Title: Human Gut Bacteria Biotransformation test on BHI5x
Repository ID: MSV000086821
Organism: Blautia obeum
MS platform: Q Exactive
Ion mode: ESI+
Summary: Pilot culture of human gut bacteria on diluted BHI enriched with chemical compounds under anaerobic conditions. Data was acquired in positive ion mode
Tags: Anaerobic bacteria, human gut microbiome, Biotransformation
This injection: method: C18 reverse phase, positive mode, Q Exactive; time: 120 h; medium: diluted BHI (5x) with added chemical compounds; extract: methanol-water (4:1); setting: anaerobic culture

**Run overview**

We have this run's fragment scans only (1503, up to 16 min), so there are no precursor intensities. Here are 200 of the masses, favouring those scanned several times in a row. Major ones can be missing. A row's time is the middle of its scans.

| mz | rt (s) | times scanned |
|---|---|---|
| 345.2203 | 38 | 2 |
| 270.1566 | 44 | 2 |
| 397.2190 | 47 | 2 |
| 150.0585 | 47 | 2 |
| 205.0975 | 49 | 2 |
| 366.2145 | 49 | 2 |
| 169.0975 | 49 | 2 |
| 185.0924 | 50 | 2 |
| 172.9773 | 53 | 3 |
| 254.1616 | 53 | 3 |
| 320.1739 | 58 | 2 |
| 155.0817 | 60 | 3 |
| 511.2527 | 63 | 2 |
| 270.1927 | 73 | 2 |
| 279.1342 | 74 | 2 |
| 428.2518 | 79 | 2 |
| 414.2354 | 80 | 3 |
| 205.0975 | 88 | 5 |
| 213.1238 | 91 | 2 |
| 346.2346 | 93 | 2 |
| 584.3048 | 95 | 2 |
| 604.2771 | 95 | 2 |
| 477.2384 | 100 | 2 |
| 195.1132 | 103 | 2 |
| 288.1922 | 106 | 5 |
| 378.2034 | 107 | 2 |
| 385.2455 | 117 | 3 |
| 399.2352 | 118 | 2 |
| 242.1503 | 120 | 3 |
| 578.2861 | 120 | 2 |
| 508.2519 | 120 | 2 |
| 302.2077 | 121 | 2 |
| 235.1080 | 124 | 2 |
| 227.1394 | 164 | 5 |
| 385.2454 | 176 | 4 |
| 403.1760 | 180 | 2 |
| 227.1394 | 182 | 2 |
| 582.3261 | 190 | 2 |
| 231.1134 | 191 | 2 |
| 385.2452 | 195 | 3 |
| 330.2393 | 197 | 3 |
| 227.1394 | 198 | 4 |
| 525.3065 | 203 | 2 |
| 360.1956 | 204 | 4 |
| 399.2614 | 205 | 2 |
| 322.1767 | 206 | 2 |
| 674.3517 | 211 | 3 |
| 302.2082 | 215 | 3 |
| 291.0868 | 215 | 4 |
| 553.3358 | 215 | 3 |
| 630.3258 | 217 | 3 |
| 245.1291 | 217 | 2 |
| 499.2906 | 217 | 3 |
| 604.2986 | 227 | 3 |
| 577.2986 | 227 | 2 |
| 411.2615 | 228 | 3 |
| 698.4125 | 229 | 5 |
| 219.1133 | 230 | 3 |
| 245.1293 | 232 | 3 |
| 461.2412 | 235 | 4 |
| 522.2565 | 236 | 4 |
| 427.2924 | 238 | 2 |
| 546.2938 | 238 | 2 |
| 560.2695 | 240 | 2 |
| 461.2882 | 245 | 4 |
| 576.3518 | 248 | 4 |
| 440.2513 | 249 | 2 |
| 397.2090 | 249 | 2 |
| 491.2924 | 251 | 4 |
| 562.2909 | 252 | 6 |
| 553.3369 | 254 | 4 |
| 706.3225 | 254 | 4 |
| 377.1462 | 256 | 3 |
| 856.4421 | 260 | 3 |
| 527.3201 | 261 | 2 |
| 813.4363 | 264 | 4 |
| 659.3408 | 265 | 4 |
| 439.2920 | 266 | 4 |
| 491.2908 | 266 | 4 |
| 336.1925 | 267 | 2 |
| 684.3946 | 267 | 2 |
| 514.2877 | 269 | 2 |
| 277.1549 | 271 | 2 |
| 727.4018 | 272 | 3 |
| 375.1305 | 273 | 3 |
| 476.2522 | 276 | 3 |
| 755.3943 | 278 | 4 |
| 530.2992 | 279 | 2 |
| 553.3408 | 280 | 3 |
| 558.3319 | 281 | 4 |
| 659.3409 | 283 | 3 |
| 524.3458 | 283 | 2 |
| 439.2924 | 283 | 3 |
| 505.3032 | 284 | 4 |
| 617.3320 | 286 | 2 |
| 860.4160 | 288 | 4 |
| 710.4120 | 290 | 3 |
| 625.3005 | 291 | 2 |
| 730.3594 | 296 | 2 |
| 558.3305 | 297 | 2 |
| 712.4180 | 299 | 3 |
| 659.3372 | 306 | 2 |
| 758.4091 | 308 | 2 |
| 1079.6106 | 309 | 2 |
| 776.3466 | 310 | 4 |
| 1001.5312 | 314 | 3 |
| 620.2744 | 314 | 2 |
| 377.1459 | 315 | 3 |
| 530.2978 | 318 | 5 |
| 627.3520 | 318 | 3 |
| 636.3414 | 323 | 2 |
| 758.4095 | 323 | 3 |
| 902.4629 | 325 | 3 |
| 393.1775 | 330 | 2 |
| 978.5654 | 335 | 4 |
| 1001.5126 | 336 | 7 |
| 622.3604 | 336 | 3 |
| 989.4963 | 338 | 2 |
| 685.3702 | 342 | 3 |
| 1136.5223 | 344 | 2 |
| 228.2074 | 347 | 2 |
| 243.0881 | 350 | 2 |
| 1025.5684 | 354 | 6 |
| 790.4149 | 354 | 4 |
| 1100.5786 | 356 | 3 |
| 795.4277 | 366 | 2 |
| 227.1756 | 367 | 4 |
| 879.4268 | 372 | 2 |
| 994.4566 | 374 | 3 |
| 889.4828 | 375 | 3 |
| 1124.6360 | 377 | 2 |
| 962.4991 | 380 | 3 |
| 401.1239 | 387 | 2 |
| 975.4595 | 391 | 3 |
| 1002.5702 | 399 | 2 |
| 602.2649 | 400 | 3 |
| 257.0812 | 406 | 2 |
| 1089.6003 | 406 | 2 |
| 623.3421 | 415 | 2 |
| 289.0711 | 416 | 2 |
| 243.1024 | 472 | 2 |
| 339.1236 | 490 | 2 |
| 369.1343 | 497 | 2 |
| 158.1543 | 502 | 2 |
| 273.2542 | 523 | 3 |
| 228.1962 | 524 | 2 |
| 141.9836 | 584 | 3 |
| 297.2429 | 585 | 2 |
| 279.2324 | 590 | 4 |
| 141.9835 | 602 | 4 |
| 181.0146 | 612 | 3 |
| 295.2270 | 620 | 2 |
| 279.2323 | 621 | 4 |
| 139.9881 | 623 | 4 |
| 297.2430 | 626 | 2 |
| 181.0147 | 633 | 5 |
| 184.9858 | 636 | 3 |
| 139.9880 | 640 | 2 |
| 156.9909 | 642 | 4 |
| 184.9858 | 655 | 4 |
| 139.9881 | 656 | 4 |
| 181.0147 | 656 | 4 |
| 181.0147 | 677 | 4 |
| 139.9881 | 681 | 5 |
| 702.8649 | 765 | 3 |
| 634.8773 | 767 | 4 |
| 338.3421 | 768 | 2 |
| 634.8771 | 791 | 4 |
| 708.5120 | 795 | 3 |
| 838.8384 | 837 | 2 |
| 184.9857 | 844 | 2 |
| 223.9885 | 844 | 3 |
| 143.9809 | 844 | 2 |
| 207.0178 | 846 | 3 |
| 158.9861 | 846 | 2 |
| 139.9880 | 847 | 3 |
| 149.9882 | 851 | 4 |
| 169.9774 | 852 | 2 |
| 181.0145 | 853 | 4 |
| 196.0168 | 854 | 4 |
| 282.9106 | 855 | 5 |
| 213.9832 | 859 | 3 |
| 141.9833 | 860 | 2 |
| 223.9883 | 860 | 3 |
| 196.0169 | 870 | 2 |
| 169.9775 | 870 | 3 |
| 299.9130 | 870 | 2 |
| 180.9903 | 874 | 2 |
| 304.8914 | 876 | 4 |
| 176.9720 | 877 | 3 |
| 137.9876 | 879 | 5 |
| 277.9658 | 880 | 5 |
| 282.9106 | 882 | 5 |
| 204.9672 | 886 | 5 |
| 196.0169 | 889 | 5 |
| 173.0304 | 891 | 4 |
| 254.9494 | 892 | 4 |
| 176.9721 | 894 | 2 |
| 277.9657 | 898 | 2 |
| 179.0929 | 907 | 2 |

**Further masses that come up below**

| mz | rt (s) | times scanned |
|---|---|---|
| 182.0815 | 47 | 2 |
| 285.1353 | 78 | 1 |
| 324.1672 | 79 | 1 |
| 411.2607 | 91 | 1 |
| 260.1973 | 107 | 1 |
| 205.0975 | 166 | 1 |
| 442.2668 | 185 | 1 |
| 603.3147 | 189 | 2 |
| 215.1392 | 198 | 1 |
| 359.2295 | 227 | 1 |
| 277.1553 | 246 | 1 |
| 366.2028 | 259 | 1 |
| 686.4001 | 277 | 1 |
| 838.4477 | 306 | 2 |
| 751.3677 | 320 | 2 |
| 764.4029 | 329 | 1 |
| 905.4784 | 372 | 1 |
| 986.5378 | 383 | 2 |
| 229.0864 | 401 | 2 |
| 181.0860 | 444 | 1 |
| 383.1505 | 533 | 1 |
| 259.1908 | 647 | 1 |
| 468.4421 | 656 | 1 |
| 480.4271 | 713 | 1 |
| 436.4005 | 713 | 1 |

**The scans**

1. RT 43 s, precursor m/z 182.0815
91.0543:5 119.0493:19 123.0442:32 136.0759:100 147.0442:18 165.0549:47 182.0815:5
Level 2: Tyrosine | C9H11NO3 | [M+H]+ | NC(Cc1ccc(O)cc1)C(=O)O.
Annotated peaks: 91.0543 C7H7+ (C2H5NO3 lost) | 119.0493 C8H7O+ (CH5NO2 lost) | 123.0442 C7H7O2+ (C2H5NO lost) | 136.0759 C8H10NO+ (CH2O2 lost) | 147.0442 C9H7O2+ (H2O + NH3 lost) | 165.0549 C9H9O3+ (NH3 lost) | 182.0815 C9H12NO3+ (precursor)

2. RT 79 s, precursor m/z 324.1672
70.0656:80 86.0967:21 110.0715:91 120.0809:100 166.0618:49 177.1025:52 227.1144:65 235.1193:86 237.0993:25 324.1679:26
[M+H]+ of C14H21N5O4; probably CC(NC(=O)C(Cc1cnc[nH]1)NC(=O)C1CCCN1)C(=O)O or a near isomer.
Annotated peaks: 70.0656 C4H8N+ | 86.0967 C5H12N+ | 110.0715 C5H8N3+ | 120.0809 C8H10N+ | 166.0618 C7H8N3O2+ | 177.1025 C10H13N2O+ | 227.1144 C9H15N4O3+ (C5H7NO lost) | 235.1193 C11H15N4O2+ (C3H7NO2 lost) | 237.0993 C10H13N4O3+ (C4H9NO lost) | 324.1679 C14H22N5O4+ (precursor)

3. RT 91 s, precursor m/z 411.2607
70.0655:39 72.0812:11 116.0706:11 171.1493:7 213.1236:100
[M+H]+ of C20H34N4O5; probably CC(C)C(N)C(=O)NC(C(=O)N1CCCC1C(=O)N1CCCC1C(=O)O)C(C)C or a near isomer.
Annotated peaks: 70.0655 C4H8N+ | 72.0812 C4H10N+ | 116.0706 C5H10NO2+ | 171.1493 C9H19N2O+ | 213.1236 C10H17N2O3+

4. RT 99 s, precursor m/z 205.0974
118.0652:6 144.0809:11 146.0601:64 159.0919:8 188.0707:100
Level 2: Tryptophan | C11H12N2O2 | [M+H]+ | NC(Cc1c[nH]c2ccccc12)C(=O)O The spectrum does not separate it from O=C(O)CNCc1c[nH]c2ccccc12.
Annotated peaks: 118.0652 C8H8N+ (C3H5NO2 lost) | 144.0809 C10H10N+ (CH3NO2 lost) | 146.0601 C9H8NO+ (C2H5NO lost) | 159.0919 C10H11N2+ (CH2O2 lost) | 188.0707 C11H10NO2+ (NH3 lost)

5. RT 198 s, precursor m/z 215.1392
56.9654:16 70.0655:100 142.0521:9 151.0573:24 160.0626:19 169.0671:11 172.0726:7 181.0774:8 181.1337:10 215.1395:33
[M+H]+ of C10H18N2O3; a weak lead is H-Pro-Val-OH, CC(C)C(NC(=O)C1CCCN1)C(=O)O or something close to it.
Annotated peaks: 70.0655 C4H8N+ | 215.1395 C10H19N2O3+ (precursor)

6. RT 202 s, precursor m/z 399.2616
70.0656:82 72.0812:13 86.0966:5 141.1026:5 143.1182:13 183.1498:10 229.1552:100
[M+H]+ of C19H34N4O5; a weak lead is CCC(C)C(NC(=O)C1CCCN1C(=O)C(NC(=O)C(C)N)C(C)C)C(=O)O or something close to it.
Annotated peaks: 70.0656 C4H8N+ | 72.0812 C4H10N+ | 86.0966 C5H12N+ | 141.1026 C7H13N2O+ | 143.1182 C7H15N2O+ | 183.1498 C10H19N2O+ | 229.1552 C11H21N2O3+
Ranked candidates for C19H34N4O5 [M+H]+: CCC(C)C(NC(=O)C1CCCN1C(=O)C(NC(=O)C(C)N)C(C)C)C(=O)O 0.36 | CC(C)CC(NC(=O)C1CCCN1C(=O)C(NC(=O)C(C)N)C(C)C)C(=O)O (in silico) 0.03 | none of these 0.61

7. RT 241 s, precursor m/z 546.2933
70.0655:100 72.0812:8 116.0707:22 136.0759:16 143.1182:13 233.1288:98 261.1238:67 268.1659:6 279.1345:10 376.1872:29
[M+H]+ of C27H39N5O7; a weak lead is CC(N)C(=O)NC(C(=O)N1CCCC1C(=O)NC(Cc1ccc(O)cc1)C(=O)N1CCCC1C(=O)O)C(C)C or something close to it. Likely class: Polypeptides.
Annotated peaks: 70.0655 C4H8N+ | 72.0812 C4H10N+ | 116.0707 C5H10NO2+ | 136.0759 C8H10NO+ | 143.1182 C7H15N2O+ | 233.1288 C13H17N2O2+ | 261.1238 C14H17N2O3+ | 268.1659 C13H22N3O3+ | 279.1345 C14H19N2O4+ | 376.1872 C19H26N3O5+

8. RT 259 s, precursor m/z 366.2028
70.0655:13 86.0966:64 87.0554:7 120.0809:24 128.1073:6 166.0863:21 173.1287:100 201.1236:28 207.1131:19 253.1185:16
[M+H]+ of C18H27N3O5; a weak lead is Ser-Leu-Phe, CC(C)CC(NC(=O)C(N)CO)C(=O)NC(Cc1ccccc1)C(=O)O or something close to it. Likely class: Polypeptides.
Annotated peaks: 70.0655 C4H8N+ | 86.0966 C5H12N+ | 87.0554 C3H7N2O+ | 120.0809 C8H10N+ | 128.1073 C7H14NO+ | 166.0863 C9H12NO2+ | 173.1287 C8H17N2O2+ | 201.1236 C9H17N2O3+ | 207.1131 C11H15N2O2+ | 253.1185 C12H17N2O4+
Ranked candidates for C18H27N3O5 [M+H]+: Ser-Leu-Phe, CC(C)CC(NC(=O)C(N)CO)C(=O)NC(Cc1ccccc1)C(=O)O 0.26 | Ser-Ile-Phe, CCC(C)C(NC(=O)C(N)CO)C(=O)NC(Cc1ccccc1)C(=O)O 0.07 | none of these 0.67

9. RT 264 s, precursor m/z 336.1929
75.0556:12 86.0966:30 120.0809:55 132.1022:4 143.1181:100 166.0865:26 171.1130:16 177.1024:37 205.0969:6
[M+H]+ of C17H25N3O4; a weak lead is Gly-Leu-Phe, CC(C)CC(NC(=O)CN)C(=O)NC(Cc1ccccc1)C(=O)O or something close to it.
Annotated peaks: 75.0556 C2H7N2O+ | 86.0966 C5H12N+ | 120.0809 C8H10N+ | 132.1022 C6H14NO2+ | 143.1181 C7H15N2O+ | 166.0865 C9H12NO2+ | 171.1130 C8H15N2O2+ | 177.1024 C10H13N2O+ | 205.0969 C11H13N2O2+
Ranked candidates for C17H25N3O4 [M+H]+: Gly-Leu-Phe, CC(C)CC(NC(=O)CN)C(=O)NC(Cc1ccccc1)C(=O)O 0.29 | Gly-Phe-Leu, CC(C)CC(NC(=O)C(Cc1ccccc1)NC(=O)CN)C(=O)O 0.05 | Gly-Phe-Ile, CCC(C)C(NC(=O)C(Cc1ccccc1)NC(=O)CN)C(=O)O 0.05 | Gly-Ile-Phe, CCC(C)C(NC(=O)CN)C(=O)NC(Cc1ccccc1)C(=O)O 0.05 | none of these 0.56

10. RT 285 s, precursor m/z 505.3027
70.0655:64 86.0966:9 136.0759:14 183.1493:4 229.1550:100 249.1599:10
[M+H]+ of C26H40N4O6; a weak lead is CCC(C)C(NC(=O)C1CCCN1C(=O)C(NC(=O)C(N)Cc1ccc(O)cc1)C(C)CC)C(=O)O or something close to it.
Annotated peaks: 70.0655 C4H8N+ | 86.0966 C5H12N+ | 136.0759 C8H10NO+ | 183.1493 C10H19N2O+ | 229.1550 C11H21N2O3+ | 249.1599 C14H21N2O2+

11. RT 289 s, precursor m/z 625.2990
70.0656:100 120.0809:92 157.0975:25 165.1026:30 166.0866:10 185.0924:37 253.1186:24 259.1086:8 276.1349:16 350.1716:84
[M+H]+ of C31H40N6O8; a weak lead is NC(=O)CCC(NC(=O)C(N)Cc1ccccc1)C(=O)N1CCCC1C(=O)NC(CO)C(=O)NC(Cc1ccccc1)C(=O)O or something close to it. Likely class: Carboxylic acids and derivatives.
Annotated peaks: 70.0656 C4H8N+ | 120.0809 C8H10N+ | 157.0975 C7H13N2O2+ | 165.1026 C9H13N2O+ | 166.0866 C9H12NO2+ | 185.0924 C8H13N2O3+ | 253.1186 C12H17N2O4+ | 259.1086 C14H15N2O3+ | 276.1349 C14H18N3O3+ | 350.1716 C17H24N3O5+

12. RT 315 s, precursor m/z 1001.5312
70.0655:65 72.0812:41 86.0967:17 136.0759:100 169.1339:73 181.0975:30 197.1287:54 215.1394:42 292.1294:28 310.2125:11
[M+H]+ of C47H72N10O14; probably CC(C)CC(NC(=O)C(NC(=O)C1CCCN1C(=O)C(CCC(=O)O)NC(=O)C(CCC(N)=O)NC(=O)C(N)Cc1ccc(O)cc1)C(C)C)C(=O)NCC(=O)N1CCCC1C(=O)NC(C(=O)O)C(C)C or a near isomer.
Annotated peaks: 70.0655 C4H8N+ | 72.0812 C4H10N+ | 86.0967 C5H12N+ | 136.0759 C8H10NO+ | 169.1339 C9H17N2O+ | 181.0975 C9H13N2O2+ | 197.1287 C10H17N2O2+ | 215.1394 C10H19N2O3+ | 292.1294 C14H18N3O4+ | 310.2125 C16H28N3O3+

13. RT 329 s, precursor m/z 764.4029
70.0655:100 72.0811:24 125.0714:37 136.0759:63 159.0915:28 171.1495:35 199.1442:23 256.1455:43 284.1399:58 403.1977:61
[M+H]+ of C39H53N7O9; probably CC(C)C(N)C(=O)NC(C(=O)NC(Cc1ccc(O)cc1)C(=O)N1CCCC1C(=O)NC(Cc1c[nH]c2ccccc12)C(=O)NC(C(=O)O)C(C)O)C(C)C or a near isomer.
Annotated peaks: 70.0655 C4H8N+ | 72.0811 C4H10N+ | 125.0714 C6H9N2O+ | 136.0759 C8H10NO+ | 159.0915 C10H11N2+ | 171.1495 C9H19N2O+ | 199.1442 C10H19N2O2+ | 256.1455 C15H18N3O+ | 284.1399 C16H18N3O2+

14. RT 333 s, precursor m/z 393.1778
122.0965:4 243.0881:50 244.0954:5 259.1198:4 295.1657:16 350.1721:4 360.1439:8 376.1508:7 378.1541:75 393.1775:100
[M+H]+ of C18H24N4O6, probably Cc1cc2c(cc1C)N(CC(O)C(O)C(O)CO)c1[nH]c(=O)[nH]c(=O)c1N2C.
Annotated peaks: 122.0965 C8H12N+ | 243.0881 C12H11N4O2+ | 259.1198 C13H15N4O2+ (*N1c2cc(C)c(C)cc2N(C)c2c1[nH]c(=O)[nH]c2=O) | 295.1657 C15H23N2O4+ (C3H2N2O2 lost) | 350.1721 C17H24N3O5+ (HNCO lost) | 360.1439 C17H20N4O5+• | 376.1508 C18H22N3O6+ (NH3 lost) | 378.1541 C17H22N4O6+• | 393.1775 C18H25N4O6+ (precursor)
Ranked candidates for C18H24N4O6 [M+H]+: Cc1cc2c(cc1C)N(CC(O)C(O)C(O)CO)c1[nH]c(=O)[nH]c(=O)c1N2C 0.72 | none of these 0.28

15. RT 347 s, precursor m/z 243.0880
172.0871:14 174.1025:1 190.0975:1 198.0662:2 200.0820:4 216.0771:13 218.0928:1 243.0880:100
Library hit: lumichrome; C12H10N4O2; [M+H]+; c12nc(O)nc(O)c1nc1cc(C)c(C)cc1n2. No standard was run, so an isomer is possible.
Annotated peaks: 172.0871 C10H10N3+ (C2HNO2 lost) | 198.0662 C11H8N3O+ (CH3NO lost) | 200.0820 C11H10N3O+ (HNCO lost) | 216.0771 C11H10N3O2+ (HCN lost) | 243.0880 C12H11N4O2+ (precursor)

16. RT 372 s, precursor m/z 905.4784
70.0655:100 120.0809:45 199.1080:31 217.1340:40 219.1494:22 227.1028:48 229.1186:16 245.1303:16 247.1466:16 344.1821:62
[M+H]+ of C46H64N8O11; probably CC(NC(=O)C(NC(=O)C(N)Cc1ccccc1)C(C)C)C(=O)N1CCCC1C(=O)NC(Cc1ccccc1)C(=O)N1CCCC1C(=O)NC(CCC(=O)O)C(=O)NC(C(=O)O)C(C)C or a near isomer.
Annotated peaks: 70.0655 C4H8N+ | 120.0809 C8H10N+ | 199.1080 C9H15N2O3+ | 217.1340 C13H17N2O+ | 219.1494 C13H19N2O+ | 227.1028 C10H15N2O4+ | 229.1186 C10H17N2O4+ | 344.1821 C15H26N3O6+

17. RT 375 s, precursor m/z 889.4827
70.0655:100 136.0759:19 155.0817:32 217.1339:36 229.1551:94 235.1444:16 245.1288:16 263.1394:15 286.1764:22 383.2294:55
[M+H]+ of C46H64N8O10; a weak lead is CCC(C)C(NC(=O)C1CCCN1C(=O)CNC(=O)C1CCCN1C(=O)C(Cc1ccccc1)NC(=O)C1CCCN1C(=O)C(Cc1ccc(O)cc1)NC(=O)C(N)C(C)C)C(=O)O or something close to it. Likely class: Carboxylic acids and derivatives.
Annotated peaks: 70.0655 C4H8N+ | 136.0759 C8H10NO+ | 155.0817 C7H11N2O2+ | 217.1339 C13H17N2O+ | 229.1551 C11H21N2O3+ | 235.1444 C13H19N2O2+ | 245.1288 C14H17N2O2+ | 263.1394 C14H19N2O3+ | 286.1764 C13H24N3O4+
Ranked candidates for C46H64N8O10 [M+H]+: CCC(C)C(NC(=O)C1CCCN1C(=O)CNC(=O)C1CCCN1C(=O)C(Cc1ccccc1)NC(=O)C1CCCN1C(=O)C(Cc1ccc(O)cc1)NC(=O)C(N)C(C)C)C(=O)O 0.23 | CCC(C)C(NC(=O)C1CCCN1C(=O)CNC(=O)C1CCCN1C(=O)C(Cc1ccccc1)NC(=O)C1CCCN1C(=O)C(NC(=O)C(N)Cc1ccc(O)cc1)C(C)C)C(=O)O (in silico) 0.03 | none of these 0.74

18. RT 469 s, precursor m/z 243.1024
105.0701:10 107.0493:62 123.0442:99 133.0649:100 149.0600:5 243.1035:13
Neutral formula C15H14O3 ([M+H]+); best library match Equol, SMILES Oc1ccc(C2COc3cc(O)ccc3C2)cc1.
Annotated peaks: 105.0701 C8H9+ | 107.0493 C7H7O+ hydroxybenzyl | 123.0442 C7H7O2+ | 133.0649 C9H9O+ | 149.0600 C9H9O2+ (*C1COc2cc(O)ccc2C1) | 243.1035 C15H15O3+ (precursor)

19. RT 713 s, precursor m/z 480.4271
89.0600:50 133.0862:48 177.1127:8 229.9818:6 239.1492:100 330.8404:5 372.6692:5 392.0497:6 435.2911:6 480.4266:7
[M+NH4]+ of C26H54O6; a weak lead is 2-[2-[2-[2-(2-hexadecoxyethoxy)ethoxy]ethoxy]ethoxy]ethanol, CCCCCCCCCCCCCCCCOCCOCCOCCOCCOCCO or something close to it.
Annotated peaks: 239.1492 C10H23O6+ | 480.4266 C26H58NO6+ (precursor)

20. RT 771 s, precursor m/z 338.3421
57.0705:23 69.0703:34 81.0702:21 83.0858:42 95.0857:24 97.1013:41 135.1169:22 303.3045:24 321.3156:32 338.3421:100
FA 22:1 amide, C22H43NO, [M+H]+ (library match).
Annotated peaks: 57.0705 C4H9+ | 69.0703 C5H9+ | 81.0702 C6H9+ | 83.0858 C6H11+ | 95.0857 C7H11+ | 97.1013 C7H13+ | 135.1169 C10H15+ | 303.3045 C22H39+ (H2O + NH3 lost) | 321.3156 C22H41O+ (NH3 lost) | 338.3421 C22H44NO+ (precursor)

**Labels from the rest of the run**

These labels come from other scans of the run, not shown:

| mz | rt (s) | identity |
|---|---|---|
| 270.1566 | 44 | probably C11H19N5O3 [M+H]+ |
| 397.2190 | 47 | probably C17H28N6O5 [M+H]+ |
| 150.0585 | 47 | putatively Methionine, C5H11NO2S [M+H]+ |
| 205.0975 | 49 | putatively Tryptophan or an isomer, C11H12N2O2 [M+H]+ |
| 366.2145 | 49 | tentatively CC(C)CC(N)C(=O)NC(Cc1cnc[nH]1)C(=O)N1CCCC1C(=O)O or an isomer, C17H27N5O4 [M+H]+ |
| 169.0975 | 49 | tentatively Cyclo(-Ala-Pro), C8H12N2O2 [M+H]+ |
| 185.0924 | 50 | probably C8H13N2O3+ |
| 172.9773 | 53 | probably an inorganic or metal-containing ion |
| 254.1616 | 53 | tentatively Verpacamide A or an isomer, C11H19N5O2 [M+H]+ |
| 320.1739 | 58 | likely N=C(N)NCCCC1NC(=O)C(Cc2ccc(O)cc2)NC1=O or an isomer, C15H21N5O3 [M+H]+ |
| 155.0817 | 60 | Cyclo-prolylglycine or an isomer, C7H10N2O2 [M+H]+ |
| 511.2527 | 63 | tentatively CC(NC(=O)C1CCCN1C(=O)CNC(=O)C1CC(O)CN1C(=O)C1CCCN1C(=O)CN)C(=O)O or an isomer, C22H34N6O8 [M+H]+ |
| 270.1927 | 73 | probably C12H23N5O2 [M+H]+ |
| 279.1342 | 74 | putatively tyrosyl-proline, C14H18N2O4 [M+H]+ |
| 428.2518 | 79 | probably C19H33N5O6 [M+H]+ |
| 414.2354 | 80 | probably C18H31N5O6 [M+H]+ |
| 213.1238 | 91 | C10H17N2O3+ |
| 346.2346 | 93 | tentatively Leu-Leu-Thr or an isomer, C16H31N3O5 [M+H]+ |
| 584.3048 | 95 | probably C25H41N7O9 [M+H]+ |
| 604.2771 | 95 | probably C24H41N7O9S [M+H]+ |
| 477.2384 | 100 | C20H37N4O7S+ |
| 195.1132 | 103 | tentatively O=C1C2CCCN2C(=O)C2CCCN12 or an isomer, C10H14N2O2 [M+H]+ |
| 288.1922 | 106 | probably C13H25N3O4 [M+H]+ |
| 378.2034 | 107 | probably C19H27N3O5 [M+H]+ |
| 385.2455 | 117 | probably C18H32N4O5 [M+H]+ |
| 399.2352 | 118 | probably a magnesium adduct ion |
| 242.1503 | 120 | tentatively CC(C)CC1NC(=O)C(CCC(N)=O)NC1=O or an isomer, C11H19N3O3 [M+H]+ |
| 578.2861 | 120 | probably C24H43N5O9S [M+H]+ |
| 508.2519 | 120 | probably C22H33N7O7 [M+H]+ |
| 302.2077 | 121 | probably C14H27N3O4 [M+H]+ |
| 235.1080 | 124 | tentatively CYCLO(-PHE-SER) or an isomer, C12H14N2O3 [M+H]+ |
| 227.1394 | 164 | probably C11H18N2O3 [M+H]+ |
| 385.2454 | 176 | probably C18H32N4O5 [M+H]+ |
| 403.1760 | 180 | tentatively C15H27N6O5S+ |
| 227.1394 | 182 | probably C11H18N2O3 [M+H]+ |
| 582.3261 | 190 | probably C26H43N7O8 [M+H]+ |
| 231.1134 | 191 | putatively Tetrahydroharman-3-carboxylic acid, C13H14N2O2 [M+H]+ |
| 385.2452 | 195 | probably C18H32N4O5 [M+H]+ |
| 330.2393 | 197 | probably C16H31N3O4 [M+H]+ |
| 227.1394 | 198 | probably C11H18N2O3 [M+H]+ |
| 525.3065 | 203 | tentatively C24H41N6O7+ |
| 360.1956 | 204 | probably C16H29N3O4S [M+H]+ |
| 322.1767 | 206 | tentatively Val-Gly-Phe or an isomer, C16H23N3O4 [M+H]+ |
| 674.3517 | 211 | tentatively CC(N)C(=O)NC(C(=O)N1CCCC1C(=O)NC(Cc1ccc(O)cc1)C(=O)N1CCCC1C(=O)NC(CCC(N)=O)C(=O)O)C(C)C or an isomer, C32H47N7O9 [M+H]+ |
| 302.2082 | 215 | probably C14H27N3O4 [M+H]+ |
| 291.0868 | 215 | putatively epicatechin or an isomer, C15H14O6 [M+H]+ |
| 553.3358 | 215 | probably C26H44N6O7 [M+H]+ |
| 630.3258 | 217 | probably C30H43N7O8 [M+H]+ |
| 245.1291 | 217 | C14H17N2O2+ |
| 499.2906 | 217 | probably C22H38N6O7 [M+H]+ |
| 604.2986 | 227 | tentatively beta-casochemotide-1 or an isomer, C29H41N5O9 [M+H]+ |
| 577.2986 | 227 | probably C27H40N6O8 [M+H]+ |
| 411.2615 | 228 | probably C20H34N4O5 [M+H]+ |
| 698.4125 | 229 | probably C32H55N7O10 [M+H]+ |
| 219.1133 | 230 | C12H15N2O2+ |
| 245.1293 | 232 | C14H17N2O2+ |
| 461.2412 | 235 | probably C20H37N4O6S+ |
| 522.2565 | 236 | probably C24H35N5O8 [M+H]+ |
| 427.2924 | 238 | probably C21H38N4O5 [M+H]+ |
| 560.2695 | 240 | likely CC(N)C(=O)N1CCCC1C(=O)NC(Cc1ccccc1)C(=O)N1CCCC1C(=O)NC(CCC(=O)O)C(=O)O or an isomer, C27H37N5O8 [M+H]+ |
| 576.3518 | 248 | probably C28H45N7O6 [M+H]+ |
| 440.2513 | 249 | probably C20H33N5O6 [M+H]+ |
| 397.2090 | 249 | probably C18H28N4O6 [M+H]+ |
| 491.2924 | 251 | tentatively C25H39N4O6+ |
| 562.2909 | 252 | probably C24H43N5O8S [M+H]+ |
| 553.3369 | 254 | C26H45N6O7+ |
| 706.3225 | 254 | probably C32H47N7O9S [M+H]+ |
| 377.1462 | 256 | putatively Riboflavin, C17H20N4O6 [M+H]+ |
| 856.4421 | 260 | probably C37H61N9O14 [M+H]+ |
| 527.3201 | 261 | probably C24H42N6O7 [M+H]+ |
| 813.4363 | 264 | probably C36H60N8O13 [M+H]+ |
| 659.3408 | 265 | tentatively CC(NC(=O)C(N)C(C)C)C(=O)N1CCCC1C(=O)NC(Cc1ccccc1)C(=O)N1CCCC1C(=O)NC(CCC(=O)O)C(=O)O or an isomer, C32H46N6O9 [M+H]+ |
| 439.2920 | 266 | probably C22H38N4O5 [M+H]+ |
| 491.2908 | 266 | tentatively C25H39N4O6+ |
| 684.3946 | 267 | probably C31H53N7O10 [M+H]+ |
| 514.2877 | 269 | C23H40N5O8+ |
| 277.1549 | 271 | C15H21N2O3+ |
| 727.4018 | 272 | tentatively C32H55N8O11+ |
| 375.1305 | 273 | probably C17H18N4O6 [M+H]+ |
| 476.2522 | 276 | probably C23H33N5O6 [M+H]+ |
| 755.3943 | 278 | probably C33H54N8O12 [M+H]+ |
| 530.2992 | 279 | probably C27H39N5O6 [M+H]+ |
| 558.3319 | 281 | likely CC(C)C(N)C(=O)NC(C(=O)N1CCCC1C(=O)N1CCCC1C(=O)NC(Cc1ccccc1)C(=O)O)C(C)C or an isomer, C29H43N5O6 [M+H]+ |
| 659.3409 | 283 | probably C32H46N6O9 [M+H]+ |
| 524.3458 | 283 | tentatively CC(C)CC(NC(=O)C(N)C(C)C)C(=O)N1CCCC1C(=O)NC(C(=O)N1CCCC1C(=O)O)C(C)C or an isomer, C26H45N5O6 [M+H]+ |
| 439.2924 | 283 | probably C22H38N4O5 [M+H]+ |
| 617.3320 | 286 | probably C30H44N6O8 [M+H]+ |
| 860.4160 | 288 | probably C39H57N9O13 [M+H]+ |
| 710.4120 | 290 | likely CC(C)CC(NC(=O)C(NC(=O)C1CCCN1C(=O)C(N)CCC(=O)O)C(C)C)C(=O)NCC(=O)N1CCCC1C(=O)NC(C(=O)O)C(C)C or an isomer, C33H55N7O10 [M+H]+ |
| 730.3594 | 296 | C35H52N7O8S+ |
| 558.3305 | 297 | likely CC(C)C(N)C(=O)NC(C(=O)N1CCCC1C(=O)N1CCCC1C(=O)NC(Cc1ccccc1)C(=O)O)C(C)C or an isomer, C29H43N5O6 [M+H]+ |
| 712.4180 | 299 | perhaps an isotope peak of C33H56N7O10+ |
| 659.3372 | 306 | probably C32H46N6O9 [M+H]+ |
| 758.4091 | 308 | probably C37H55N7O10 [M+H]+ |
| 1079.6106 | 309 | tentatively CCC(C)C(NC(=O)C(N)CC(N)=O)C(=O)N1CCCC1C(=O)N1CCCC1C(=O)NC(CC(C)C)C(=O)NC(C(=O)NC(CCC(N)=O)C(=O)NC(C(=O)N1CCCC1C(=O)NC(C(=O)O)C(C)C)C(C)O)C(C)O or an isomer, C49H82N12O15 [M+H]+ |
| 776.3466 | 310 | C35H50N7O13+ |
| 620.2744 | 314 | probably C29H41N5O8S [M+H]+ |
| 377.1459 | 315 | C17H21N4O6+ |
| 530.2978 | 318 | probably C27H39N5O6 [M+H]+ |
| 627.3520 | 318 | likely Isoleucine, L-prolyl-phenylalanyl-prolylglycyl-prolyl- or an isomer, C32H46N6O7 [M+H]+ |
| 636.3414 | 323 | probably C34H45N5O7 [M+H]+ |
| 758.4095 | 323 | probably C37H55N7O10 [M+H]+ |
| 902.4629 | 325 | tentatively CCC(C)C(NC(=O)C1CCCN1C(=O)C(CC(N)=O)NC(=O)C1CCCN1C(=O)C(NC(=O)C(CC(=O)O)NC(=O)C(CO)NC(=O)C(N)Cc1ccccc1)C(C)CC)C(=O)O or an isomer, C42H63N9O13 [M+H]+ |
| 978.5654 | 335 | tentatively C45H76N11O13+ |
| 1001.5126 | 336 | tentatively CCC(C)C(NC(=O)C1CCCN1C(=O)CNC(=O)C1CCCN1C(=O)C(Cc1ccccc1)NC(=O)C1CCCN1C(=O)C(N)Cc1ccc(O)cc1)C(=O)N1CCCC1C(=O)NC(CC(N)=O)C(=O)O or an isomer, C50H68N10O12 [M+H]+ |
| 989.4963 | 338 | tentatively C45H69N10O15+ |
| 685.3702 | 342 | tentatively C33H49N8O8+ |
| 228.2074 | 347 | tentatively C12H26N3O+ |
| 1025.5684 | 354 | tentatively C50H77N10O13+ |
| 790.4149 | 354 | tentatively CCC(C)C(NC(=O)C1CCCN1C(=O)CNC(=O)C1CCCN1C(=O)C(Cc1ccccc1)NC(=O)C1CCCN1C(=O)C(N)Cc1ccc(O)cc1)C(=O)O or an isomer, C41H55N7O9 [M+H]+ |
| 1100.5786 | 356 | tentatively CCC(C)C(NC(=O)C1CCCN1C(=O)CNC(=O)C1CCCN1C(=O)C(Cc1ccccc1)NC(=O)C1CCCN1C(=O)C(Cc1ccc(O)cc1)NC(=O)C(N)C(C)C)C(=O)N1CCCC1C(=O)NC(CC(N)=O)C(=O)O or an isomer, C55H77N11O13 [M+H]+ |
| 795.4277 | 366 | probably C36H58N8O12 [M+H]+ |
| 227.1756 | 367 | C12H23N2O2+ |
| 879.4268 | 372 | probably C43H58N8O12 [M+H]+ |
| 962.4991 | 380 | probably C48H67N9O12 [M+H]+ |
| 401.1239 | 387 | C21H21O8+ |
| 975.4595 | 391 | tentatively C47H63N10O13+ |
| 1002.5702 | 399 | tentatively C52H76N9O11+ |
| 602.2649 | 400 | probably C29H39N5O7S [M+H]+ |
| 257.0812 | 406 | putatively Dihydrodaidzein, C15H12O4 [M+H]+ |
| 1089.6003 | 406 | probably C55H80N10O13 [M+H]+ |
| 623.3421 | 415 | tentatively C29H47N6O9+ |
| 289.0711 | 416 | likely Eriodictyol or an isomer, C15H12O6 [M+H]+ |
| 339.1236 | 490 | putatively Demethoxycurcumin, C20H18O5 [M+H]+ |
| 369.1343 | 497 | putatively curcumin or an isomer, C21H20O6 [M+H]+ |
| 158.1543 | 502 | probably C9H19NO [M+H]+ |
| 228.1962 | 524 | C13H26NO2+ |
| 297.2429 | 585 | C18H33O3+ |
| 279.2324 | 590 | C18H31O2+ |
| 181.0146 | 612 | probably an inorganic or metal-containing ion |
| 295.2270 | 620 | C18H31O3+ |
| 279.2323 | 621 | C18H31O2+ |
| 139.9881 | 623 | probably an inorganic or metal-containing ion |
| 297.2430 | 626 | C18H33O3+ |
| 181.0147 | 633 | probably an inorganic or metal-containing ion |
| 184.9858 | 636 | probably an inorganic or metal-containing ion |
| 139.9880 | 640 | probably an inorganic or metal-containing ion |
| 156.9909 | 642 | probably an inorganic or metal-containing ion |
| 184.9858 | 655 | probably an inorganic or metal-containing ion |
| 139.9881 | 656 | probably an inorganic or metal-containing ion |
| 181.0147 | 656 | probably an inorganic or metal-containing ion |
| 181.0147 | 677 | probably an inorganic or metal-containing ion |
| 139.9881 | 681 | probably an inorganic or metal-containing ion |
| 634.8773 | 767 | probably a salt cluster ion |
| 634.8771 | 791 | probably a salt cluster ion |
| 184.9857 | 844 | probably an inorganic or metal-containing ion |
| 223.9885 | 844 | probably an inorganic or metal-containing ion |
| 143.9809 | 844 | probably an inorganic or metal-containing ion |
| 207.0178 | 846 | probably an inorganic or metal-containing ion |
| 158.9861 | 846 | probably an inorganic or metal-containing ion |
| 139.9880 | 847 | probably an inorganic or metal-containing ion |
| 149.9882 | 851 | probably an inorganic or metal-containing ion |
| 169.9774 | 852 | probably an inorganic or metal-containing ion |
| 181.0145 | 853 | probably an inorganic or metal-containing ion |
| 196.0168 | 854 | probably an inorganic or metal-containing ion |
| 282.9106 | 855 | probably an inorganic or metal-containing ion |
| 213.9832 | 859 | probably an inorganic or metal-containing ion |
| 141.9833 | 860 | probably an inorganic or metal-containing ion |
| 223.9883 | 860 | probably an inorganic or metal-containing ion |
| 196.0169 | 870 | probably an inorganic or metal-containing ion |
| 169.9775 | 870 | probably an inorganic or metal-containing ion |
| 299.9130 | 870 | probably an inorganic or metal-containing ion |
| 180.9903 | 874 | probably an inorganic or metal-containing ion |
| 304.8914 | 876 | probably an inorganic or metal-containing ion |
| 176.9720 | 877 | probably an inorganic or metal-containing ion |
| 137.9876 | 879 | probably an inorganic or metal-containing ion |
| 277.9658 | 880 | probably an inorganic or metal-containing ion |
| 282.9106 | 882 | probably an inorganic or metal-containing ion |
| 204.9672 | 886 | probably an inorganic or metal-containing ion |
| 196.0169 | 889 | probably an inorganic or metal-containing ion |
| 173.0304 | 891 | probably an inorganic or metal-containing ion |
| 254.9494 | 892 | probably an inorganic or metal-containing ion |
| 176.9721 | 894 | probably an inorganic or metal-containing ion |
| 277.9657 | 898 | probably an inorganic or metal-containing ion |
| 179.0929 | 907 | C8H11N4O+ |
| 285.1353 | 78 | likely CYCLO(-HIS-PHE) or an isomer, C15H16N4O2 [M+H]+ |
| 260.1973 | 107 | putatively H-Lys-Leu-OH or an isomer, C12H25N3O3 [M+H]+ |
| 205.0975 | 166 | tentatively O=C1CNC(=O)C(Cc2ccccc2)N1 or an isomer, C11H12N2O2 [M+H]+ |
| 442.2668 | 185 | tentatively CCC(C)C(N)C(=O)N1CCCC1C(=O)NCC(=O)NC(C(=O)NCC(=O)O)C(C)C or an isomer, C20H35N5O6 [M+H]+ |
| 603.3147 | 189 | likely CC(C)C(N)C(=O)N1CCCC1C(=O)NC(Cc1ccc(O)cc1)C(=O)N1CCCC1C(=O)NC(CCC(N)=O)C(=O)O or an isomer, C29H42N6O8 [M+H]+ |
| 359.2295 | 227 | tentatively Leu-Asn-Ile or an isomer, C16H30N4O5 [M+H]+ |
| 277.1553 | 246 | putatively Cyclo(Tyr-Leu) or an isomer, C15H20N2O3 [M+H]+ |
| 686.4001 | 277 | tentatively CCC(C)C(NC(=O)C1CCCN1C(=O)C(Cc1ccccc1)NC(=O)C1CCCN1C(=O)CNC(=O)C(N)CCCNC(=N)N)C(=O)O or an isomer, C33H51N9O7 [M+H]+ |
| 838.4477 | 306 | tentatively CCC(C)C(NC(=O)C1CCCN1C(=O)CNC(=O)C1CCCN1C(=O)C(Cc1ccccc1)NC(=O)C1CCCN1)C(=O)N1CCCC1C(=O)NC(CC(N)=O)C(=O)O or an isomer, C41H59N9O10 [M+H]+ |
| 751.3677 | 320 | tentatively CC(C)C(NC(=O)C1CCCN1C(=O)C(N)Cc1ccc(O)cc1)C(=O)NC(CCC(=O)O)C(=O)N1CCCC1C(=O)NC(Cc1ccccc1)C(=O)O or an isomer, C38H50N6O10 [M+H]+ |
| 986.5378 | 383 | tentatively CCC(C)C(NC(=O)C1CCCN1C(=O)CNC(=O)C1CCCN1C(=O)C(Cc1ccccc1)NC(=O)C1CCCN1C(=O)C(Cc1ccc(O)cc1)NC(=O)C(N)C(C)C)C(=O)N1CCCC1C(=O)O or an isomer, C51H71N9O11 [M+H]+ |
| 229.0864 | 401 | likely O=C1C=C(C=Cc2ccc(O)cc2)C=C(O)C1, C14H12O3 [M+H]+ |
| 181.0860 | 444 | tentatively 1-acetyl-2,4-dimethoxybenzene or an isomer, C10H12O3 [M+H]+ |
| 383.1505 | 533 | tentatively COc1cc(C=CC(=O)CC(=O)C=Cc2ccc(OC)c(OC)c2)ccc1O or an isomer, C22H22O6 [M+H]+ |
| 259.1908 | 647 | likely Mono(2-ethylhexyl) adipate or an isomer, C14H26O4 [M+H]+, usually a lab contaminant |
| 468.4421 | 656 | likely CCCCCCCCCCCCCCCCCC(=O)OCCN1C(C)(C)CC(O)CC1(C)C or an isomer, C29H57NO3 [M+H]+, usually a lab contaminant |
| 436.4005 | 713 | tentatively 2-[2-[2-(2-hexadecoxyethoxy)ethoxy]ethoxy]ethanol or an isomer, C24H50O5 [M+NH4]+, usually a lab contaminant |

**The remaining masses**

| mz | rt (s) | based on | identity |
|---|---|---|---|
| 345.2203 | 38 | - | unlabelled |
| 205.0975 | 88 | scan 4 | putatively Tryptophan or an isomer, C11H12N2O2 [M+H]+ |
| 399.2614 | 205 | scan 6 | tentatively CCC(C)C(NC(=O)C1CCCN1C(=O)C(NC(=O)C(C)N)C(C)C)C(=O)O or an isomer, C19H34N4O5 [M+H]+ |
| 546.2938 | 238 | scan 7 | tentatively CC(N)C(=O)NC(C(=O)N1CCCC1C(=O)NC(Cc1ccc(O)cc1)C(=O)N1CCCC1C(=O)O)C(C)C or an isomer, C27H39N5O7 [M+H]+ |
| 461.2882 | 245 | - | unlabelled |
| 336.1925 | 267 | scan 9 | tentatively Gly-Leu-Phe or an isomer, C17H25N3O4 [M+H]+ |
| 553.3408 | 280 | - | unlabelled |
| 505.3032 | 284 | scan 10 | tentatively CCC(C)C(NC(=O)C1CCCN1C(=O)C(NC(=O)C(N)Cc1ccc(O)cc1)C(C)CC)C(=O)O or an isomer, C26H40N4O6 [M+H]+ |
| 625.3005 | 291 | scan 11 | tentatively NC(=O)CCC(NC(=O)C(N)Cc1ccccc1)C(=O)N1CCCC1C(=O)NC(CO)C(=O)NC(Cc1ccccc1)C(=O)O or an isomer, C31H40N6O8 [M+H]+ |
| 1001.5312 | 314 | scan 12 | likely CC(C)CC(NC(=O)C(NC(=O)C1CCCN1C(=O)C(CCC(=O)O)NC(=O)C(CCC(N)=O)NC(=O)C(N)Cc1ccc(O)cc1)C(C)C)C(=O)NCC(=O)N1CCCC1C(=O)NC(C(=O)O)C(C)C or an isomer, C47H72N10O14 [M+H]+ |
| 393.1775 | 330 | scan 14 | likely Cc1cc2c(cc1C)N(CC(O)C(O)C(O)CO)c1[nH]c(=O)[nH]c(=O)c1N2C, C18H24N4O6 [M+H]+ |
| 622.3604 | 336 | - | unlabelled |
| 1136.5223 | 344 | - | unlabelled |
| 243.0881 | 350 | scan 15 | putatively lumichrome, C12H10N4O2 [M+H]+ |
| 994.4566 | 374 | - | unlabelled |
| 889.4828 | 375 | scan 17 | tentatively CCC(C)C(NC(=O)C1CCCN1C(=O)CNC(=O)C1CCCN1C(=O)C(Cc1ccccc1)NC(=O)C1CCCN1C(=O)C(Cc1ccc(O)cc1)NC(=O)C(N)C(C)C)C(=O)O or an isomer, C46H64N8O10 [M+H]+ |
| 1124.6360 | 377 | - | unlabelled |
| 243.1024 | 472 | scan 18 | putatively Equol, C15H14O3 [M+H]+ |
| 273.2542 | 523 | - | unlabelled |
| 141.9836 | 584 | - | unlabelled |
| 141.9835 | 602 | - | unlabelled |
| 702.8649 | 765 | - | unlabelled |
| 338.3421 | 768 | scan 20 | putatively FA 22:1 amide, C22H43NO [M+H]+, usually a lab contaminant |
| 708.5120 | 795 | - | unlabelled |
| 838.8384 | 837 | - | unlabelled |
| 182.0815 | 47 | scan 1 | putatively Tyrosine, C9H11NO3 [M+H]+ |
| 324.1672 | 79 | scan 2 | likely CC(NC(=O)C(Cc1cnc[nH]1)NC(=O)C1CCCN1)C(=O)O or an isomer, C14H21N5O4 [M+H]+ |
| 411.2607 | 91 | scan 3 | likely CC(C)C(N)C(=O)NC(C(=O)N1CCCC1C(=O)N1CCCC1C(=O)O)C(C)C or an isomer, C20H34N4O5 [M+H]+ |
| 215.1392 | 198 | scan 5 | tentatively H-Pro-Val-OH or an isomer, C10H18N2O3 [M+H]+ |
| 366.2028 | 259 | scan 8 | tentatively Ser-Leu-Phe or an isomer, C18H27N3O5 [M+H]+ |
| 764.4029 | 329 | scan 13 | likely CC(C)C(N)C(=O)NC(C(=O)NC(Cc1ccc(O)cc1)C(=O)N1CCCC1C(=O)NC(Cc1c[nH]c2ccccc12)C(=O)NC(C(=O)O)C(C)O)C(C)C or an isomer, C39H53N7O9 [M+H]+ |
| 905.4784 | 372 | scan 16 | likely CC(NC(=O)C(NC(=O)C(N)Cc1ccccc1)C(C)C)C(=O)N1CCCC1C(=O)NC(Cc1ccccc1)C(=O)N1CCCC1C(=O)NC(CCC(=O)O)C(=O)NC(C(=O)O)C(C)C or an isomer, C46H64N8O11 [M+H]+ |
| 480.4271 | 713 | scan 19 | tentatively 2-[2-[2-[2-(2-hexadecoxyethoxy)ethoxy]ethoxy]ethoxy]ethanol or an isomer, C26H54O6 [M+NH4]+, usually a lab contaminant |

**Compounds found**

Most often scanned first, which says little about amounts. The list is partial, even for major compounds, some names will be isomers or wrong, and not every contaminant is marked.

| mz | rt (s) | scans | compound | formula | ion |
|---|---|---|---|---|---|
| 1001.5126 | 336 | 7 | tentatively CCC(C)C(NC(=O)C1CCCN1C(=O)CNC(=O)C1CCCN1C(=O)C(Cc1ccccc1)NC(=O)C1CCCN1C(=O)C(N)Cc1ccc(O)cc1)C(=O)N1CCCC1C(=O)NC(CC(N)=O)C(=O)O or an isomer | C50H68N10O12 | [M+H]+ |
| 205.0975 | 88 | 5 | putatively Tryptophan or an isomer | C11H12N2O2 | [M+H]+ |
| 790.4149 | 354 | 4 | tentatively CCC(C)C(NC(=O)C1CCCN1C(=O)CNC(=O)C1CCCN1C(=O)C(Cc1ccccc1)NC(=O)C1CCCN1C(=O)C(N)Cc1ccc(O)cc1)C(=O)O or an isomer | C41H55N7O9 | [M+H]+ |
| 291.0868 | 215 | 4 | putatively epicatechin or an isomer | C15H14O6 | [M+H]+ |
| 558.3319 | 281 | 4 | likely CC(C)C(N)C(=O)NC(C(=O)N1CCCC1C(=O)N1CCCC1C(=O)NC(Cc1ccccc1)C(=O)O)C(C)C or an isomer | C29H43N5O6 | [M+H]+ |
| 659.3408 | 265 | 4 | tentatively CC(NC(=O)C(N)C(C)C)C(=O)N1CCCC1C(=O)NC(Cc1ccccc1)C(=O)N1CCCC1C(=O)NC(CCC(=O)O)C(=O)O or an isomer | C32H46N6O9 | [M+H]+ |
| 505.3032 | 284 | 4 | tentatively CCC(C)C(NC(=O)C1CCCN1C(=O)C(NC(=O)C(N)Cc1ccc(O)cc1)C(C)CC)C(=O)O or an isomer | C26H40N4O6 | [M+H]+ |
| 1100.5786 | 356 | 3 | tentatively CCC(C)C(NC(=O)C1CCCN1C(=O)CNC(=O)C1CCCN1C(=O)C(Cc1ccccc1)NC(=O)C1CCCN1C(=O)C(Cc1ccc(O)cc1)NC(=O)C(N)C(C)C)C(=O)N1CCCC1C(=O)NC(CC(N)=O)C(=O)O or an isomer | C55H77N11O13 | [M+H]+ |
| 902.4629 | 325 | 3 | tentatively CCC(C)C(NC(=O)C1CCCN1C(=O)C(CC(N)=O)NC(=O)C1CCCN1C(=O)C(NC(=O)C(CC(=O)O)NC(=O)C(CO)NC(=O)C(N)Cc1ccccc1)C(C)CC)C(=O)O or an isomer | C42H63N9O13 | [M+H]+ |
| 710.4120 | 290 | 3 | likely CC(C)CC(NC(=O)C(NC(=O)C1CCCN1C(=O)C(N)CCC(=O)O)C(C)C)C(=O)NCC(=O)N1CCCC1C(=O)NC(C(=O)O)C(C)C or an isomer | C33H55N7O10 | [M+H]+ |
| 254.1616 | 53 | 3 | tentatively Verpacamide A or an isomer | C11H19N5O2 | [M+H]+ |
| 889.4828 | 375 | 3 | tentatively CCC(C)C(NC(=O)C1CCCN1C(=O)CNC(=O)C1CCCN1C(=O)C(Cc1ccccc1)NC(=O)C1CCCN1C(=O)C(Cc1ccc(O)cc1)NC(=O)C(N)C(C)C)C(=O)O or an isomer | C46H64N8O10 | [M+H]+ |
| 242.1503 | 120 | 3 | tentatively CC(C)CC1NC(=O)C(CCC(N)=O)NC1=O or an isomer | C11H19N3O3 | [M+H]+ |
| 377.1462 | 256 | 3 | putatively Riboflavin | C17H20N4O6 | [M+H]+ |
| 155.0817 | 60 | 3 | Cyclo-prolylglycine or an isomer | C7H10N2O2 | [M+H]+ |
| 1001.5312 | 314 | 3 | likely CC(C)CC(NC(=O)C(NC(=O)C1CCCN1C(=O)C(CCC(=O)O)NC(=O)C(CCC(N)=O)NC(=O)C(N)Cc1ccc(O)cc1)C(C)C)C(=O)NCC(=O)N1CCCC1C(=O)NC(C(=O)O)C(C)C or an isomer | C47H72N10O14 | [M+H]+ |
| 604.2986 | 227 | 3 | tentatively beta-casochemotide-1 or an isomer | C29H41N5O9 | [M+H]+ |
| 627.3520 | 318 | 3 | likely Isoleucine, L-prolyl-phenylalanyl-prolylglycyl-prolyl- or an isomer | C32H46N6O7 | [M+H]+ |
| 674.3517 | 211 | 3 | tentatively CC(N)C(=O)NC(C(=O)N1CCCC1C(=O)NC(Cc1ccc(O)cc1)C(=O)N1CCCC1C(=O)NC(CCC(N)=O)C(=O)O)C(C)C or an isomer | C32H47N7O9 | [M+H]+ |
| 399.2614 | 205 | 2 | tentatively CCC(C)C(NC(=O)C1CCCN1C(=O)C(NC(=O)C(C)N)C(C)C)C(=O)O or an isomer | C19H34N4O5 | [M+H]+ |
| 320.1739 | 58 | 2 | likely N=C(N)NCCCC1NC(=O)C(Cc2ccc(O)cc2)NC1=O or an isomer | C15H21N5O3 | [M+H]+ |
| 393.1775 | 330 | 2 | likely Cc1cc2c(cc1C)N(CC(O)C(O)C(O)CO)c1[nH]c(=O)[nH]c(=O)c1N2C | C18H24N4O6 | [M+H]+ |
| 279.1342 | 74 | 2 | putatively tyrosyl-proline | C14H18N2O4 | [M+H]+ |
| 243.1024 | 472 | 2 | putatively Equol | C15H14O3 | [M+H]+ |
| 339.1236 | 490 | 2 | putatively Demethoxycurcumin | C20H18O5 | [M+H]+ |
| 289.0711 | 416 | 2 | likely Eriodictyol or an isomer | C15H12O6 | [M+H]+ |
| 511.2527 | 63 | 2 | tentatively CC(NC(=O)C1CCCN1C(=O)CNC(=O)C1CC(O)CN1C(=O)C1CCCN1C(=O)CN)C(=O)O or an isomer | C22H34N6O8 | [M+H]+ |
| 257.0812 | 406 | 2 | putatively Dihydrodaidzein | C15H12O4 | [M+H]+ |
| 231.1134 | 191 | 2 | putatively Tetrahydroharman-3-carboxylic acid | C13H14N2O2 | [M+H]+ |
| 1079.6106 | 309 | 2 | tentatively CCC(C)C(NC(=O)C(N)CC(N)=O)C(=O)N1CCCC1C(=O)N1CCCC1C(=O)NC(CC(C)C)C(=O)NC(C(=O)NC(CCC(N)=O)C(=O)NC(C(=O)N1CCCC1C(=O)NC(C(=O)O)C(C)C)C(C)O)C(C)O or an isomer | C49H82N12O15 | [M+H]+ |
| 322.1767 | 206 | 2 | tentatively Val-Gly-Phe or an isomer | C16H23N3O4 | [M+H]+ |
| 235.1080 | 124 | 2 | tentatively CYCLO(-PHE-SER) or an isomer | C12H14N2O3 | [M+H]+ |
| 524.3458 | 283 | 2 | tentatively CC(C)CC(NC(=O)C(N)C(C)C)C(=O)N1CCCC1C(=O)NC(C(=O)N1CCCC1C(=O)O)C(C)C or an isomer | C26H45N5O6 | [M+H]+ |
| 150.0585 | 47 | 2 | putatively Methionine | C5H11NO2S | [M+H]+ |
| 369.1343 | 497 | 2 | putatively curcumin or an isomer | C21H20O6 | [M+H]+ |
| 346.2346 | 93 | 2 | tentatively Leu-Leu-Thr or an isomer | C16H31N3O5 | [M+H]+ |
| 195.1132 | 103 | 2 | tentatively O=C1C2CCCN2C(=O)C2CCCN12 or an isomer | C10H14N2O2 | [M+H]+ |
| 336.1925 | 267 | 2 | tentatively Gly-Leu-Phe or an isomer | C17H25N3O4 | [M+H]+ |
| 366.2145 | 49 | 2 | tentatively CC(C)CC(N)C(=O)NC(Cc1cnc[nH]1)C(=O)N1CCCC1C(=O)O or an isomer | C17H27N5O4 | [M+H]+ |
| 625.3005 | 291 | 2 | tentatively NC(=O)CCC(NC(=O)C(N)Cc1ccccc1)C(=O)N1CCCC1C(=O)NC(CO)C(=O)NC(Cc1ccccc1)C(=O)O or an isomer | C31H40N6O8 | [M+H]+ |
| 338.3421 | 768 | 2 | putatively FA 22:1 amide, usually a lab contaminant | C22H43NO | [M+H]+ |
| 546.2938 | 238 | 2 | tentatively CC(N)C(=O)NC(C(=O)N1CCCC1C(=O)NC(Cc1ccc(O)cc1)C(=O)N1CCCC1C(=O)O)C(C)C or an isomer | C27H39N5O7 | [M+H]+ |
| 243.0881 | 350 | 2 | putatively lumichrome | C12H10N4O2 | [M+H]+ |
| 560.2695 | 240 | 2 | likely CC(N)C(=O)N1CCCC1C(=O)NC(Cc1ccccc1)C(=O)N1CCCC1C(=O)NC(CCC(=O)O)C(=O)O or an isomer | C27H37N5O8 | [M+H]+ |
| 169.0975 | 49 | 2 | tentatively Cyclo(-Ala-Pro) | C8H12N2O2 | [M+H]+ |
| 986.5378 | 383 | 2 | tentatively CCC(C)C(NC(=O)C1CCCN1C(=O)CNC(=O)C1CCCN1C(=O)C(Cc1ccccc1)NC(=O)C1CCCN1C(=O)C(Cc1ccc(O)cc1)NC(=O)C(N)C(C)C)C(=O)N1CCCC1C(=O)O or an isomer | C51H71N9O11 | [M+H]+ |
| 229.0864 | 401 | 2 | likely O=C1C=C(C=Cc2ccc(O)cc2)C=C(O)C1 | C14H12O3 | [M+H]+ |
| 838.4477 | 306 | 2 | tentatively CCC(C)C(NC(=O)C1CCCN1C(=O)CNC(=O)C1CCCN1C(=O)C(Cc1ccccc1)NC(=O)C1CCCN1)C(=O)N1CCCC1C(=O)NC(CC(N)=O)C(=O)O or an isomer | C41H59N9O10 | [M+H]+ |
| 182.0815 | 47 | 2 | putatively Tyrosine | C9H11NO3 | [M+H]+ |
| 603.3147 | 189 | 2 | likely CC(C)C(N)C(=O)N1CCCC1C(=O)NC(Cc1ccc(O)cc1)C(=O)N1CCCC1C(=O)NC(CCC(N)=O)C(=O)O or an isomer | C29H42N6O8 | [M+H]+ |
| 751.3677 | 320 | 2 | tentatively CC(C)C(NC(=O)C1CCCN1C(=O)C(N)Cc1ccc(O)cc1)C(=O)NC(CCC(=O)O)C(=O)N1CCCC1C(=O)NC(Cc1ccccc1)C(=O)O or an isomer | C38H50N6O10 | [M+H]+ |
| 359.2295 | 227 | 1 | tentatively Leu-Asn-Ile or an isomer | C16H30N4O5 | [M+H]+ |
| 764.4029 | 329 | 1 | likely CC(C)C(N)C(=O)NC(C(=O)NC(Cc1ccc(O)cc1)C(=O)N1CCCC1C(=O)NC(Cc1c[nH]c2ccccc12)C(=O)NC(C(=O)O)C(C)O)C(C)C or an isomer | C39H53N7O9 | [M+H]+ |
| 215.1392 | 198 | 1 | tentatively H-Pro-Val-OH or an isomer | C10H18N2O3 | [M+H]+ |
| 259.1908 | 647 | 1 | likely Mono(2-ethylhexyl) adipate or an isomer, usually a lab contaminant | C14H26O4 | [M+H]+ |
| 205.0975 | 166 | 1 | tentatively O=C1CNC(=O)C(Cc2ccccc2)N1 or an isomer | C11H12N2O2 | [M+H]+ |
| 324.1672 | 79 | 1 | likely CC(NC(=O)C(Cc1cnc[nH]1)NC(=O)C1CCCN1)C(=O)O or an isomer | C14H21N5O4 | [M+H]+ |
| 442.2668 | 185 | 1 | tentatively CCC(C)C(N)C(=O)N1CCCC1C(=O)NCC(=O)NC(C(=O)NCC(=O)O)C(C)C or an isomer | C20H35N5O6 | [M+H]+ |
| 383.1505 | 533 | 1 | tentatively COc1cc(C=CC(=O)CC(=O)C=Cc2ccc(OC)c(OC)c2)ccc1O or an isomer | C22H22O6 | [M+H]+ |
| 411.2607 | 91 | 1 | likely CC(C)C(N)C(=O)NC(C(=O)N1CCCC1C(=O)N1CCCC1C(=O)O)C(C)C or an isomer | C20H34N4O5 | [M+H]+ |
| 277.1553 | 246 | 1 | putatively Cyclo(Tyr-Leu) or an isomer | C15H20N2O3 | [M+H]+ |
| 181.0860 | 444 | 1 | tentatively 1-acetyl-2,4-dimethoxybenzene or an isomer | C10H12O3 | [M+H]+ |
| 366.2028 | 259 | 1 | tentatively Ser-Leu-Phe or an isomer | C18H27N3O5 | [M+H]+ |
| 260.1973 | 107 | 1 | putatively H-Lys-Leu-OH or an isomer | C12H25N3O3 | [M+H]+ |
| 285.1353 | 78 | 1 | likely CYCLO(-HIS-PHE) or an isomer | C15H16N4O2 | [M+H]+ |
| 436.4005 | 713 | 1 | tentatively 2-[2-[2-(2-hexadecoxyethoxy)ethoxy]ethoxy]ethanol or an isomer, usually a lab contaminant | C24H50O5 | [M+NH4]+ |
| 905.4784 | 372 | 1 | likely CC(NC(=O)C(NC(=O)C(N)Cc1ccccc1)C(C)C)C(=O)N1CCCC1C(=O)NC(Cc1ccccc1)C(=O)N1CCCC1C(=O)NC(CCC(=O)O)C(=O)NC(C(=O)O)C(C)C or an isomer | C46H64N8O11 | [M+H]+ |
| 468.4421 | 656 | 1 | likely CCCCCCCCCCCCCCCCCC(=O)OCCN1C(C)(C)CC(O)CC1(C)C or an isomer, usually a lab contaminant | C29H57NO3 | [M+H]+ |
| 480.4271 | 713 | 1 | tentatively 2-[2-[2-[2-(2-hexadecoxyethoxy)ethoxy]ethoxy]ethoxy]ethanol or an isomer, usually a lab contaminant | C26H54O6 | [M+NH4]+ |
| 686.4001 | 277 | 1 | tentatively CCC(C)C(NC(=O)C1CCCN1C(=O)C(Cc1ccccc1)NC(=O)C1CCCN1C(=O)CNC(=O)C(N)CCCNC(=N)N)C(=O)O or an isomer | C33H51N9O7 | [M+H]+ |